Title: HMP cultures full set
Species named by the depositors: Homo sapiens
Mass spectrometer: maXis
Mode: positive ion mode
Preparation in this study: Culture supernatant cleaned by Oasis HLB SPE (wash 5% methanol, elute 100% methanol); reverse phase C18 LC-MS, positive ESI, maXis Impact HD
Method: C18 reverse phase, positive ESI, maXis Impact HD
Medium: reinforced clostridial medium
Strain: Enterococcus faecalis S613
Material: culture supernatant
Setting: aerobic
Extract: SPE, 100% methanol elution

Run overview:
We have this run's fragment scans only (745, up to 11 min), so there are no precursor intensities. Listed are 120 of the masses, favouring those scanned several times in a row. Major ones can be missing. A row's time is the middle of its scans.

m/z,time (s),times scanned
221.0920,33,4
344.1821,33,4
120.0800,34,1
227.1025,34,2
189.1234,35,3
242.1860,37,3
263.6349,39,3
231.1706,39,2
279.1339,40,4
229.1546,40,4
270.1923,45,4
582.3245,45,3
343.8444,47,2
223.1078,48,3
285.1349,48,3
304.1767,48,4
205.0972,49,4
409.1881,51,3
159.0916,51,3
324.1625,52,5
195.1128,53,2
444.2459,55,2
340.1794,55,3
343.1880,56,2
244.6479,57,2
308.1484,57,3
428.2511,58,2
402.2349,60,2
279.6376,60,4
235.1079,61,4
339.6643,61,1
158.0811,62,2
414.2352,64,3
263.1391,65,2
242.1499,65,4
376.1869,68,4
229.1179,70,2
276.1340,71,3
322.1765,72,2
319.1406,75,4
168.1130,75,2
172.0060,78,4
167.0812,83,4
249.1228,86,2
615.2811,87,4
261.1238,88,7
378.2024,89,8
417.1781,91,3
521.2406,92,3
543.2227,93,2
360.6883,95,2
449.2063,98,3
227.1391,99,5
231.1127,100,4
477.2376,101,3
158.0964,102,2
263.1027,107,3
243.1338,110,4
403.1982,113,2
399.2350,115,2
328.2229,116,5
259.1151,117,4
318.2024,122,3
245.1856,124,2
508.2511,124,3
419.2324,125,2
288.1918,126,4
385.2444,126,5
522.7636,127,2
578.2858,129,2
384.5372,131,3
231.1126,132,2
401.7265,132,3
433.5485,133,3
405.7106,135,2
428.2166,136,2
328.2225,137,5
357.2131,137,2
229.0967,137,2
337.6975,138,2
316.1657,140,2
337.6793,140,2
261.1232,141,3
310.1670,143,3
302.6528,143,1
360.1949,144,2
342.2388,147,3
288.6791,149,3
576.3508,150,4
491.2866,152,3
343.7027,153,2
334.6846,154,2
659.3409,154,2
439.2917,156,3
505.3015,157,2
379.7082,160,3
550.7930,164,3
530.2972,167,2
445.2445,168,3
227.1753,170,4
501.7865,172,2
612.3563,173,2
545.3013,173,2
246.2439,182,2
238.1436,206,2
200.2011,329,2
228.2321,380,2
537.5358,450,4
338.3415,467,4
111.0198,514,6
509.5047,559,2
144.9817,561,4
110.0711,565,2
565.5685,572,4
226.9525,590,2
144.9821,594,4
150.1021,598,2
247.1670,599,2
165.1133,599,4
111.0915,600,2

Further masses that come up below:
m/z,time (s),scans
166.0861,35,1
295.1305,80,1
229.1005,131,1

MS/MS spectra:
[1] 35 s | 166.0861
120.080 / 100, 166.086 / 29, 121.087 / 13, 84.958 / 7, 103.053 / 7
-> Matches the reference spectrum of Phenylalanine. Formula C9H11NO2, ion [M+H]+, structure NC(Cc1ccccc1)C(=O)O. Belongs to Organic acids and derivatives > Carboxylic acids and derivatives.
Peak formulas, by exact mass:
103.053 C8H7+ (loss of CH5NO2)
166.086 C9H12NO2+ precursor

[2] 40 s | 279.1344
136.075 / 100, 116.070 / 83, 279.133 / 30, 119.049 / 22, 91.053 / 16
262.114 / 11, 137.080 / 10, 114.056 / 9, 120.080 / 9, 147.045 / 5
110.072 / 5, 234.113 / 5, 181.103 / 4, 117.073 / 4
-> Tentative: tyrosyl-proline (C14H18N2O4, [M+H]+), NC(Cc1ccc(O)cc1)C(=O)N1CCCC1C(=O)O, or a close isomer.
Peak formulas, by exact mass:
91.053 C7H7+
114.056 C5H8NO2+
116.070 C5H10NO2+
119.049 C8H7O+
136.075 C8H10NO+
147.045 C9H7O2+
234.113 C13H16NO3+ (loss of CH3NO)
279.133 C14H19N2O4+ precursor

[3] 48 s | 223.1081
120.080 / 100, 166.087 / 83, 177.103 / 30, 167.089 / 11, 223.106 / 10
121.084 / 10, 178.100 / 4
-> Neutral formula C11H14N2O3 ([M+H]+); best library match Glycyl-L-phenylalanine, SMILES NCC(=O)NC(Cc1ccccc1)C(=O)O. Class: Organic acids and derivatives / Carboxylic acids and derivatives.
Peak formulas, by exact mass:
166.087 C9H12NO2+ from *NC(Cc1ccccc1)C(=O)O
177.103 C10H13N2O+ (loss of CH2O2)
223.106 C11H15N2O3+ precursor

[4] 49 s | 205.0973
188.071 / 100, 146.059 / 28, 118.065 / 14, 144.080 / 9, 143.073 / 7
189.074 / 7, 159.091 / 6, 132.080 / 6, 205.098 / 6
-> Neutral formula C11H12N2O2 ([M+H]+); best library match Tryptophan, SMILES NC(Cc1c[nH]c2ccccc12)C(=O)O. The isomer O=C(O)CNCc1c[nH]c2ccccc12 fits about as well. Compound class: Organoheterocyclic compounds > Indoles and derivatives.
Peak formulas, by exact mass:
118.065 C8H8N+ (loss of C3H5NO2)
132.080 C9H10N+ (loss of C2H3NO2)
144.080 C10H10N+ (loss of CH3NO2)
146.059 C9H8NO+ (loss of C2H5NO)
159.091 C10H11N2+ (loss of CH2O2)
188.071 C11H10NO2+ (loss of NH3)
205.098 C11H13N2O2+ precursor

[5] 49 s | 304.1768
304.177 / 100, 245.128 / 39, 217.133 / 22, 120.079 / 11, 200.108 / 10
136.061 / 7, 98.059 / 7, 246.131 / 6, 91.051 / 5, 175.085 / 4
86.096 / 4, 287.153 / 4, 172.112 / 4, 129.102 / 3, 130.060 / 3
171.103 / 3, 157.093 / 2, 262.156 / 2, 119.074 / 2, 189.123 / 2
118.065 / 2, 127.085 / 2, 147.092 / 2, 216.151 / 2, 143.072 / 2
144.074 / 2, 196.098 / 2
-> [M+H]+ of C15H21N5O2; probably N=C(N)NCCCC1NC(=O)C(Cc2ccccc2)NC1=O or a near isomer. (p = 0.76). Class: Carboxylic acids and derivatives.
Peak formulas, by exact mass:
86.096 C5H12N+
98.059 C5H8NO+
118.065 C8H8N+
129.102 C6H13N2O+
130.060 C4H8N3O2+
136.061 C5H6N5+
147.092 C9H11N2+
172.112 C12H14N+
175.085 C10H11N2O+
200.108 C13H14NO+
216.151 C13H18N3+ (loss of C2H4N2O2)
217.133 C13H17N2O+ (loss of C2H5N3O)
245.128 C14H17N2O2+ (loss of CH5N3)
262.156 C14H20N3O2+ (loss of CH2N2)
304.177 C15H22N5O2+ precursor

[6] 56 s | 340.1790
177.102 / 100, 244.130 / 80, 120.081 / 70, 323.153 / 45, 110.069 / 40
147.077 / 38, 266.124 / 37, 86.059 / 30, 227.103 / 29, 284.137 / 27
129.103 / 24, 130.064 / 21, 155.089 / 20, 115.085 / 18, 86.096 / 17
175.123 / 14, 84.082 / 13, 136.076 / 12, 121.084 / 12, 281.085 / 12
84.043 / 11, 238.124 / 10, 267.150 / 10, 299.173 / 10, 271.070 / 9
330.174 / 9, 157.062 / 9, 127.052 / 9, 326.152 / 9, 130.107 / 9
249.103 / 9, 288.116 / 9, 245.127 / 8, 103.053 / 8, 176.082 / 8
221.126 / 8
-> [M+H]+ of C18H21N5O2; a weak lead is Alogliptin, Cn1c(=O)cc(N2CCCC(N)C2)n(Cc2ccccc2C#N)c1=O or something close to it. This scan alone may not settle the call. (p = 0.68).
Peak formulas, by exact mass:
84.082 C5H10N+
86.059 C4H8NO+
86.096 C5H12N+
103.053 C8H7+
129.103 C6H13N2O+
130.064 C9H8N+
136.076 C8H10NO+
175.123 C11H15N2+
176.082 C9H10N3O+
177.102 C10H13N2O+
227.103 C13H13N3O+•
244.130 C13H16N4O+•
245.127 C14H17N2O2+ (loss of C4H5N3)
249.103 C16H13N2O+ (loss of C2H9N3O)
267.150 C17H19N2O+ (loss of CH3N3O)
284.137 C16H18N3O2+ (loss of C2H4N2)
Candidates for C18H21N5O2 [M+H]+, with the chance of each:
Alogliptin, Cn1c(=O)cc(N2CCCC(N)C2)n(Cc2ccccc2C#N)c1=O (0.36)
none of these (0.64)

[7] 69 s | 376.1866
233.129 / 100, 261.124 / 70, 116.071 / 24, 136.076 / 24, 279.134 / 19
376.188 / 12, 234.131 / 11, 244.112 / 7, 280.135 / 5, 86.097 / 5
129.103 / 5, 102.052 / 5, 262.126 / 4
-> [M+H]+ of C19H25N3O5; probably Pro-Tyr-Pro, O=C(NC(Cc1ccc(O)cc1)C(=O)N1CCCC1C(=O)O)C1CCCN1 or a near isomer. (p = 0.72).
Peak formulas, by exact mass:
86.097 C5H12N+
116.071 C5H10NO2+
129.103 C6H13N2O+
136.076 C8H10NO+
233.129 C13H17N2O2+
244.112 C18H14N+
261.124 C14H17N2O3+
279.134 C14H19N2O4+ (loss of C5H7NO)
376.188 C19H26N3O5+ precursor

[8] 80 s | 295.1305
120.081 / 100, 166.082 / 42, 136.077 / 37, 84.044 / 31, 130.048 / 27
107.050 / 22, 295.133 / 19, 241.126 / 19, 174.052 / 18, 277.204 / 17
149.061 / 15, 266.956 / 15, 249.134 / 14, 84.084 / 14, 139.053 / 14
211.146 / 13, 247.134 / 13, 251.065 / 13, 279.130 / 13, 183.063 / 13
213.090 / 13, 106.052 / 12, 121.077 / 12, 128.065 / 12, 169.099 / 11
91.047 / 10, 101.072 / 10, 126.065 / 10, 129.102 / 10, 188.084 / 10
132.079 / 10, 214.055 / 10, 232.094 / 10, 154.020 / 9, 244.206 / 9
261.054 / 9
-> [M+H]+ of C14H18N2O5; best candidate, uncertain: Glutamylphenylalanine, NC(CCC(=O)NC(Cc1ccccc1)C(=O)O)C(=O)O. (p = 0.61). Class: Carboxylic acids and derivatives.
Peak formulas, by exact mass:
84.044 C4H6NO+
101.072 C4H9N2O+
106.052 C6H6N2+•
107.050 C7H7O+
129.102 C6H13N2O+
136.077 C8H10NO+
139.053 C11H7+
183.063 C9H11O4+
188.084 C12H12O2+•
251.065 C11H11N2O5+ (loss of C3H8)
Candidates for C14H18N2O5 [M+H]+, with the chance of each:
Glutamylphenylalanine, NC(CCC(=O)NC(Cc1ccccc1)C(=O)O)C(=O)O (0.61)
none of these (0.39)

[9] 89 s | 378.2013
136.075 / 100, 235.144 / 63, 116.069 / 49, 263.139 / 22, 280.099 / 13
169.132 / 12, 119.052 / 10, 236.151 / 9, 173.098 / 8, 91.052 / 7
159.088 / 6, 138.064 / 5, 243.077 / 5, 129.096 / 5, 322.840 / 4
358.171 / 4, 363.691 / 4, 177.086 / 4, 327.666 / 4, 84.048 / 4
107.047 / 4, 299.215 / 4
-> Likely formula C19H27N3O5 ([M+H]+, ion C19H28N3O5+). (p = 0.83).
Peak formulas, by exact mass:
116.069 C5H10NO2+
136.075 C8H10NO+
169.132 C9H17N2O+
177.086 C6H13N2O4+
235.144 C13H19N2O2+
263.139 C14H19N2O3+
Candidates for C19H27N3O5 [M+H]+, with the chance of each:
Val-Tyr-Pro, CC(C)C(N)C(=O)NC(Cc1ccc(O)cc1)C(=O)N1CCCC1C(=O)O (0.28)
Tyr-Val-Pro, CC(C)C(NC(=O)C(N)Cc1ccc(O)cc1)C(=O)N1CCCC1C(=O)O (0.22)
none of these (0.50)

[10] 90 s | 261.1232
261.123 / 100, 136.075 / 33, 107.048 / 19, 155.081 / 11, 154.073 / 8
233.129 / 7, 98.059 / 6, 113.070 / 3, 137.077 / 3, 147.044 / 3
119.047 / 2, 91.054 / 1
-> [M+H]+ of C14H16N2O3. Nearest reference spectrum cyclo(tyrosyl-prolyl), O=C1C(Cc2ccc(O)cc2)N=C(O)C2CCCN12; the fit is partial, so an isomer is as likely.
Peak formulas, by exact mass:
91.054 C7H7+
98.059 C5H8NO+
107.048 C7H7O+
113.070 C5H9N2O+
136.075 C8H10NO+
147.044 C9H7O2+
154.073 C7H10N2O2+•
155.081 C7H11N2O2+
233.129 C13H17N2O2+ (loss of CO)
261.123 C14H17N2O3+ precursor

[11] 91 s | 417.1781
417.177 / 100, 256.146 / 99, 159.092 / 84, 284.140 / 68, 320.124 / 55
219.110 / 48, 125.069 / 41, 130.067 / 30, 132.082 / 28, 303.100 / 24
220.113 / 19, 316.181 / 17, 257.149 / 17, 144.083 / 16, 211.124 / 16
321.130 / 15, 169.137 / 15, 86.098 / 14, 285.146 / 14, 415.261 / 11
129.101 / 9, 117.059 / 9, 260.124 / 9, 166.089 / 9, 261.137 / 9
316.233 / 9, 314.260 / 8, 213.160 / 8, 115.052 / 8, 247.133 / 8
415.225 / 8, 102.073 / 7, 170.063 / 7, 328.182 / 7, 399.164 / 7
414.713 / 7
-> [M+H]+ of C20H24N4O6; probably O=C(O)CC(NC(=O)C(Cc1c[nH]c2ccccc12)NC(=O)C1CCCN1)C(=O)O or a near isomer. (p = 0.75).
Peak formulas, by exact mass:
129.101 C6H13N2O+
159.092 C10H11N2+
211.124 C14H15N2+
247.133 C15H19O3+
256.146 C17H20O2+•
260.124 C10H18N3O5+
261.137 C18H17N2+
284.140 C16H18N3O2+
303.100 C18H13N3O2+•
320.124 C15H18N3O5+ (loss of C5H7NO)
399.164 C20H23N4O5+ (loss of H2O)
417.177 C20H25N4O6+ precursor

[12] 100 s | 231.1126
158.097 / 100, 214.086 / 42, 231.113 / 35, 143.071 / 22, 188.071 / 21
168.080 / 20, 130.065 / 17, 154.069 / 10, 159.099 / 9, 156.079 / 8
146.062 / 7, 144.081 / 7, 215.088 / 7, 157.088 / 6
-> Putatively Tetrahydroharman-3-carboxylic acid (C13H14N2O2, [M+H]+): CC1NC(C(=O)O)Cc2c1[nH]c1ccccc21 Regioisomers cannot be ruled out by MS2.
Peak formulas, by exact mass:
130.065 C9H8N+ indolylmethyl (quinolinium)
144.081 C10H10N+ (loss of C3H5NO2)
156.079 C11H10N+ (loss of C2H5NO2)
158.097 C11H12N+ (loss of C2H3NO2)
168.080 C12H10N+ (loss of CH5NO2)
188.071 C11H10NO2+ (loss of C2H5N)
214.086 C13H12NO2+ (loss of NH3)
231.113 C13H15N2O2+ precursor

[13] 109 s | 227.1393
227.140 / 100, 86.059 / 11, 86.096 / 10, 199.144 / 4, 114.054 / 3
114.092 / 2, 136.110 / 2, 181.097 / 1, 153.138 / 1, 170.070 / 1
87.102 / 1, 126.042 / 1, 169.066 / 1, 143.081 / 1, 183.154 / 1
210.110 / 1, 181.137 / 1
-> cyclo(L-Leu-L-4-Hyp), C11H18N2O3, [M+H]+, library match (level 2). SMILES CC(C)CC1NC(=O)C2CC(O)CN2C1=O Regioisomers cannot be ruled out by MS2.
Peak formulas, by exact mass:
86.059 C4H8NO+
86.096 C5H12N+
114.054 C5H8NO2+
114.092 C6H12NO+
143.081 C6H11N2O2+ (loss of C5H8O)
153.138 C9H17N2+ (loss of C2H2O3)
199.144 C10H19N2O2+ (loss of CO)
227.140 C11H19N2O3+ precursor

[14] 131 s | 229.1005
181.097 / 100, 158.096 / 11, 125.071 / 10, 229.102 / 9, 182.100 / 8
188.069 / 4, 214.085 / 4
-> [M+H]+ of C10H16N2O2S; a weak lead is cyclo(methionylpropyl), CSCCC1NC(=O)C2CCCN2C1=O or something close to it. (p = 0.64). Class: Carboxylic acids and derivatives.
Peak formulas, by exact mass:
125.071 C6H9N2O+
181.097 C9H13N2O2+ (loss of CH4S)
229.102 C10H17N2O2S+ precursor

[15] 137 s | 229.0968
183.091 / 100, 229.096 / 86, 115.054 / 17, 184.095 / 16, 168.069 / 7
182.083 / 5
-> [M+H]+ of C13H12N2O2, probably CC1=NC(C(=O)O)Cc2c1[nH]c1ccccc21. (p = 0.71).
Peak formulas, by exact mass:
115.054 C9H7+
183.091 C12H11N2+ (loss of CH2O2)
229.096 C13H13N2O2+ precursor
Candidates for C13H12N2O2 [M+H]+, with the chance of each:
CC1=NC(C(=O)O)Cc2c1[nH]c1ccccc21 (0.71)
none of these (0.29)

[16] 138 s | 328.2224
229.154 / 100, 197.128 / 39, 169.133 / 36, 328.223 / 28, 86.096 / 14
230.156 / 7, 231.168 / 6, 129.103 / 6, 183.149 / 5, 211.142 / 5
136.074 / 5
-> Likely formula C16H29N3O4 ([M+H]+, ion C16H30N3O4+). (p = 0.98). Class: Carboxylic acids and derivatives.
Peak formulas, by exact mass:
86.096 C5H12N+
129.103 C6H13N2O+
136.074 C8H10NO+
169.133 C9H17N2O+
183.149 C10H19N2O+
197.128 C10H17N2O2+
211.142 C11H19N2O2+
229.154 C11H21N2O3+ (loss of C5H9NO)
231.168 C11H23N2O3+ (loss of C5H7NO)
328.223 C16H30N3O4+ precursor
Candidates for C16H29N3O4 [M+H]+, with the chance of each:
Diprotin B, CC(C)CC(NC(=O)C1CCCN1C(=O)C(N)C(C)C)C(=O)O (0.44)
CCC(C)C(NC(=O)C1CCCN1C(=O)C(N)C(C)C)C(=O)O (0.30)
none of these (0.26)

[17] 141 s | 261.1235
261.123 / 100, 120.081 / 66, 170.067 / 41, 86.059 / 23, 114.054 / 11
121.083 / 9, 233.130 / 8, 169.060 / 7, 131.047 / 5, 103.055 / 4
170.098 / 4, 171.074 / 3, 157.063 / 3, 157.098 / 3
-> Tentative: cyclo(Phe-4-Hyp) (C14H16N2O3, [M+H]+), C1(Cc2ccccc2)NC(=O)C2CC(O)CN2C1=O, or a close isomer. Class: Organic acids and derivatives > Carboxylic acids and derivatives.
Peak formulas, by exact mass:
103.055 C8H7+
114.054 C5H8NO2+
170.067 C7H10N2O3+•
233.130 C13H17N2O2+ (loss of CO)
261.123 C14H17N2O3+ precursor

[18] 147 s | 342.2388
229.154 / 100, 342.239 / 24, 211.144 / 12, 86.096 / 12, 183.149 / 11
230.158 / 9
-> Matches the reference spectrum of diprotin A. Formula C17H31N3O4, ion [M+H]+, structure CCC(C)C(N)C(=O)N1CCCC1C(=O)NC(C(=O)O)C(C)CC. A positional isomer or stereoisomer could give the same spectrum.
Peak formulas, by exact mass:
86.096 C5H12N+
183.149 C10H19N2O+
211.144 C11H19N2O2+
229.154 C11H21N2O3+
342.239 C17H32N3O4+ precursor

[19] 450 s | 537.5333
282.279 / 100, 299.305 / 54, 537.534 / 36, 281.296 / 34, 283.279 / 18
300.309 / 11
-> [M+H]+ of C34H68N2O2; a weak lead is N-[2-(hexadecanoylamino)ethyl]hexadecanamide, CCCCCCCCCCCCCCCC(=O)NCCNC(=O)CCCCCCCCCCCCCCC or something close to it. (p = 0.67). Class: Fatty Acyls.
Peak formulas, by exact mass:
281.296 C18H37N2+
282.279 C18H36NO+
299.305 C18H39N2O+
537.534 C34H69N2O2+ precursor

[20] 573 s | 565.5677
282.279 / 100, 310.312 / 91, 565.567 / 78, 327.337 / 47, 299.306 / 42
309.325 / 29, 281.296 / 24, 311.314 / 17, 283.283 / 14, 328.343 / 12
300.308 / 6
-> [M+H]+ of C36H72N2O2; probably N-[2-(hexadecanoylamino)ethyl]octadecanamide, CCCCCCCCCCCCCCCCCC(=O)NCCNC(=O)CCCCCCCCCCCCCCC or a near isomer. (p = 0.73).
Peak formulas, by exact mass:
281.296 C18H37N2+
282.279 C18H36NO+
299.306 C18H39N2O+
309.325 C20H41N2+
327.337 C20H43N2O+
565.567 C36H73N2O2+ precursor

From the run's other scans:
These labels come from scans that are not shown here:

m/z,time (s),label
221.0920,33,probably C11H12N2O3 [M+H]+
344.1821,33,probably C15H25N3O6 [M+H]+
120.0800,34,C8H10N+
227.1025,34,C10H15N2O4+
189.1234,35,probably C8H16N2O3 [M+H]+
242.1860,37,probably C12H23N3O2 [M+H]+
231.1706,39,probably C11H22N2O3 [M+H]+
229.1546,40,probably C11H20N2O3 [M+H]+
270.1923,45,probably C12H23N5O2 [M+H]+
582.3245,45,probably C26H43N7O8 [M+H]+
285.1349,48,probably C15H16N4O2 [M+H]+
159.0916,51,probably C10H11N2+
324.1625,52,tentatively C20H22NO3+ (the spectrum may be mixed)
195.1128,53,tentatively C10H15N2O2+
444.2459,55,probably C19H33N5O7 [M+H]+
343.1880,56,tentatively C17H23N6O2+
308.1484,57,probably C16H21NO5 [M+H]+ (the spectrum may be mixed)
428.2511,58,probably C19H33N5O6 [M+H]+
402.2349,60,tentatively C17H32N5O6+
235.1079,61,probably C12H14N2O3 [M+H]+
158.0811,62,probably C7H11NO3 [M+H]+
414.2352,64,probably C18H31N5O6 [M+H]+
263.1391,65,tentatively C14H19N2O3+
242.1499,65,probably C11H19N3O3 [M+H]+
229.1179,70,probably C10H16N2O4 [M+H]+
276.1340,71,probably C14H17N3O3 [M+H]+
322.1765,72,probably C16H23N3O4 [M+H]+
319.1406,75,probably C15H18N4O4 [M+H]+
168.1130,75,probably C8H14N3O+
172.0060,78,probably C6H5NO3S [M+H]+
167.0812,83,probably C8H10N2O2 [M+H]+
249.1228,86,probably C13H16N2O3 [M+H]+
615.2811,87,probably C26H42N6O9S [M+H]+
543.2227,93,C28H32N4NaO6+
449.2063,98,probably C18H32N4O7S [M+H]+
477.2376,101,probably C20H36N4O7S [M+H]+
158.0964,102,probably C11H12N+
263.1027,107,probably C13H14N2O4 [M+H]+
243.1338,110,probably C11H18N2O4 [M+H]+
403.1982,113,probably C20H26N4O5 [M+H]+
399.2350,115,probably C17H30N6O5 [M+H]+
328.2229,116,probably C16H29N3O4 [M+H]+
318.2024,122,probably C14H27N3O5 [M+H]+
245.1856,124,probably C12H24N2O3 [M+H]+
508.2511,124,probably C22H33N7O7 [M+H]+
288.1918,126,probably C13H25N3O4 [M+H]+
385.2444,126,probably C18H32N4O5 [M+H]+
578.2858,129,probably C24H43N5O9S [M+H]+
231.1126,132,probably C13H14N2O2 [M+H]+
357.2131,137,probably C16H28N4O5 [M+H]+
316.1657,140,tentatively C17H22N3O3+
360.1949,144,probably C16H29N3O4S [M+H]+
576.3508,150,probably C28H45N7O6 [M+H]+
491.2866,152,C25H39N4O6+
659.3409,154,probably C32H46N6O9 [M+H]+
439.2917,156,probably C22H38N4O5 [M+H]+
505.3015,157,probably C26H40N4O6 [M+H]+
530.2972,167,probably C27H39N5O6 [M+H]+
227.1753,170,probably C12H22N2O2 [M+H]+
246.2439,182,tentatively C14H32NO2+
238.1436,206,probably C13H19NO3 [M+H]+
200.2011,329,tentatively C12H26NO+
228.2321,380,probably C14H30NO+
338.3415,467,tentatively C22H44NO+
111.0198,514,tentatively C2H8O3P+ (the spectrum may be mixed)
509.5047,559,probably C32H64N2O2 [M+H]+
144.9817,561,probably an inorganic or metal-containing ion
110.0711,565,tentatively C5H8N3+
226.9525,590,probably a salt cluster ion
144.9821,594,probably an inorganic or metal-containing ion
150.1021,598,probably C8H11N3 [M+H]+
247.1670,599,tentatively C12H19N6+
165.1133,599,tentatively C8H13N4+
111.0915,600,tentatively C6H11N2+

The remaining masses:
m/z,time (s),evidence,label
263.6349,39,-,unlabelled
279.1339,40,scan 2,"tentatively tyrosyl-proline or an isomer, C14H18N2O4 [M+H]+"
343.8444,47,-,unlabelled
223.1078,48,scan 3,"putatively Glycyl-L-phenylalanine, C11H14N2O3 [M+H]+"
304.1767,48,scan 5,"likely N=C(N)NCCCC1NC(=O)C(Cc2ccccc2)NC1=O or an isomer, C15H21N5O2 [M+H]+"
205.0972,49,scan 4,"putatively Tryptophan or an isomer, C11H12N2O2 [M+H]+"
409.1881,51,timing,probably [2M+H]+ of the molecule that gives 205.0972 (putatively Tryptophan or an isomer)
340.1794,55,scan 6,"tentatively Alogliptin or an isomer, C18H21N5O2 [M+H]+"
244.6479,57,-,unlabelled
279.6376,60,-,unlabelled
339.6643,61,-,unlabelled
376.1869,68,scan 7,"likely Pro-Tyr-Pro or an isomer, C19H25N3O5 [M+H]+"
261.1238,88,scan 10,"tentatively cyclo(tyrosyl-prolyl) or an isomer, C14H16N2O3 [M+H]+"
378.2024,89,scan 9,probably C19H27N3O5 [M+H]+
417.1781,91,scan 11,"likely O=C(O)CC(NC(=O)C(Cc1c[nH]c2ccccc12)NC(=O)C1CCCN1)C(=O)O or an isomer, C20H24N4O6 [M+H]+"
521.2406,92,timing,probably [2M+H]+ of the molecule that gives 261.1238 (tentatively cyclo(tyrosyl-prolyl) or an isomer)
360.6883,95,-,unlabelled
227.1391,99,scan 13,"putatively cyclo(L-Leu-L-4-Hyp) or an isomer, C11H18N2O3 [M+H]+"
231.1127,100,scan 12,"putatively Tetrahydroharman-3-carboxylic acid, C13H14N2O2 [M+H]+"
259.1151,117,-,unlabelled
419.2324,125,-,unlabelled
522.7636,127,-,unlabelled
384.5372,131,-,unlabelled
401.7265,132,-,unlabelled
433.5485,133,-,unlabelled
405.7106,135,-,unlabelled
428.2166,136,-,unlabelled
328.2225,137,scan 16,probably C16H29N3O4 [M+H]+
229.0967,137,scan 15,"likely CC1=NC(C(=O)O)Cc2c1[nH]c1ccccc21, C13H12N2O2 [M+H]+"
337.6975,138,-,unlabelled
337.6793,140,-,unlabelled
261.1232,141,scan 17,"tentatively cyclo(Phe-4-Hyp) or an isomer, C14H16N2O3 [M+H]+"
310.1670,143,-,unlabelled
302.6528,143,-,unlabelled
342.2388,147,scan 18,"putatively diprotin A or an isomer, C17H31N3O4 [M+H]+"
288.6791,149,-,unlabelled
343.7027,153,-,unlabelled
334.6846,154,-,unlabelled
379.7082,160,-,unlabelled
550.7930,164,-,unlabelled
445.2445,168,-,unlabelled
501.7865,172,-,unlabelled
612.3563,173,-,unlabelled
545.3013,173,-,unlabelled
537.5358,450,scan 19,"tentatively N-[2-(hexadecanoylamino)ethyl]hexadecanamide or an isomer, C34H68N2O2 [M+H]+, usually a lab contaminant"
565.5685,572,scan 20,"likely N-[2-(hexadecanoylamino)ethyl]octadecanamide or an isomer, C36H72N2O2 [M+H]+, usually a lab contaminant"
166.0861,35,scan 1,"putatively Phenylalanine, C9H11NO2 [M+H]+"
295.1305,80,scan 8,"tentatively Glutamylphenylalanine, C14H18N2O5 [M+H]+"
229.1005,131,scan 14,"tentatively cyclo(methionylpropyl) or an isomer, C10H16N2O2S [M+H]+"

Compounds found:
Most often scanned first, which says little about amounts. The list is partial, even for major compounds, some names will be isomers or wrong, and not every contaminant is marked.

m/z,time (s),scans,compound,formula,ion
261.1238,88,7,tentatively cyclo(tyrosyl-prolyl) or an isomer,C14H16N2O3,[M+H]+
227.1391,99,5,putatively cyclo(L-Leu-L-4-Hyp) or an isomer,C11H18N2O3,[M+H]+
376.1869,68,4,likely Pro-Tyr-Pro or an isomer,C19H25N3O5,[M+H]+
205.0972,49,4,putatively Tryptophan or an isomer,C11H12N2O2,[M+H]+
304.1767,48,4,likely N=C(N)NCCCC1NC(=O)C(Cc2ccccc2)NC1=O or an isomer,C15H21N5O2,[M+H]+
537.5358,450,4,"tentatively N-[2-(hexadecanoylamino)ethyl]hexadecanamide or an isomer, usually a lab contaminant",C34H68N2O2,[M+H]+
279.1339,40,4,tentatively tyrosyl-proline or an isomer,C14H18N2O4,[M+H]+
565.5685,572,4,"likely N-[2-(hexadecanoylamino)ethyl]octadecanamide or an isomer, usually a lab contaminant",C36H72N2O2,[M+H]+
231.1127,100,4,putatively Tetrahydroharman-3-carboxylic acid,C13H14N2O2,[M+H]+
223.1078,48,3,putatively Glycyl-L-phenylalanine,C11H14N2O3,[M+H]+
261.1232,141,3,tentatively cyclo(Phe-4-Hyp) or an isomer,C14H16N2O3,[M+H]+
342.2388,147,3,putatively diprotin A or an isomer,C17H31N3O4,[M+H]+
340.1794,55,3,tentatively Alogliptin or an isomer,C18H21N5O2,[M+H]+
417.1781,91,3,likely O=C(O)CC(NC(=O)C(Cc1c[nH]c2ccccc12)NC(=O)C1CCCN1)C(=O)O or an isomer,C20H24N4O6,[M+H]+
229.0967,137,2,likely CC1=NC(C(=O)O)Cc2c1[nH]c1ccccc21,C13H12N2O2,[M+H]+
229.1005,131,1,tentatively cyclo(methionylpropyl) or an isomer,C10H16N2O2S,[M+H]+
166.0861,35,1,putatively Phenylalanine,C9H11NO2,[M+H]+
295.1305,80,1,tentatively Glutamylphenylalanine,C14H18N2O5,[M+H]+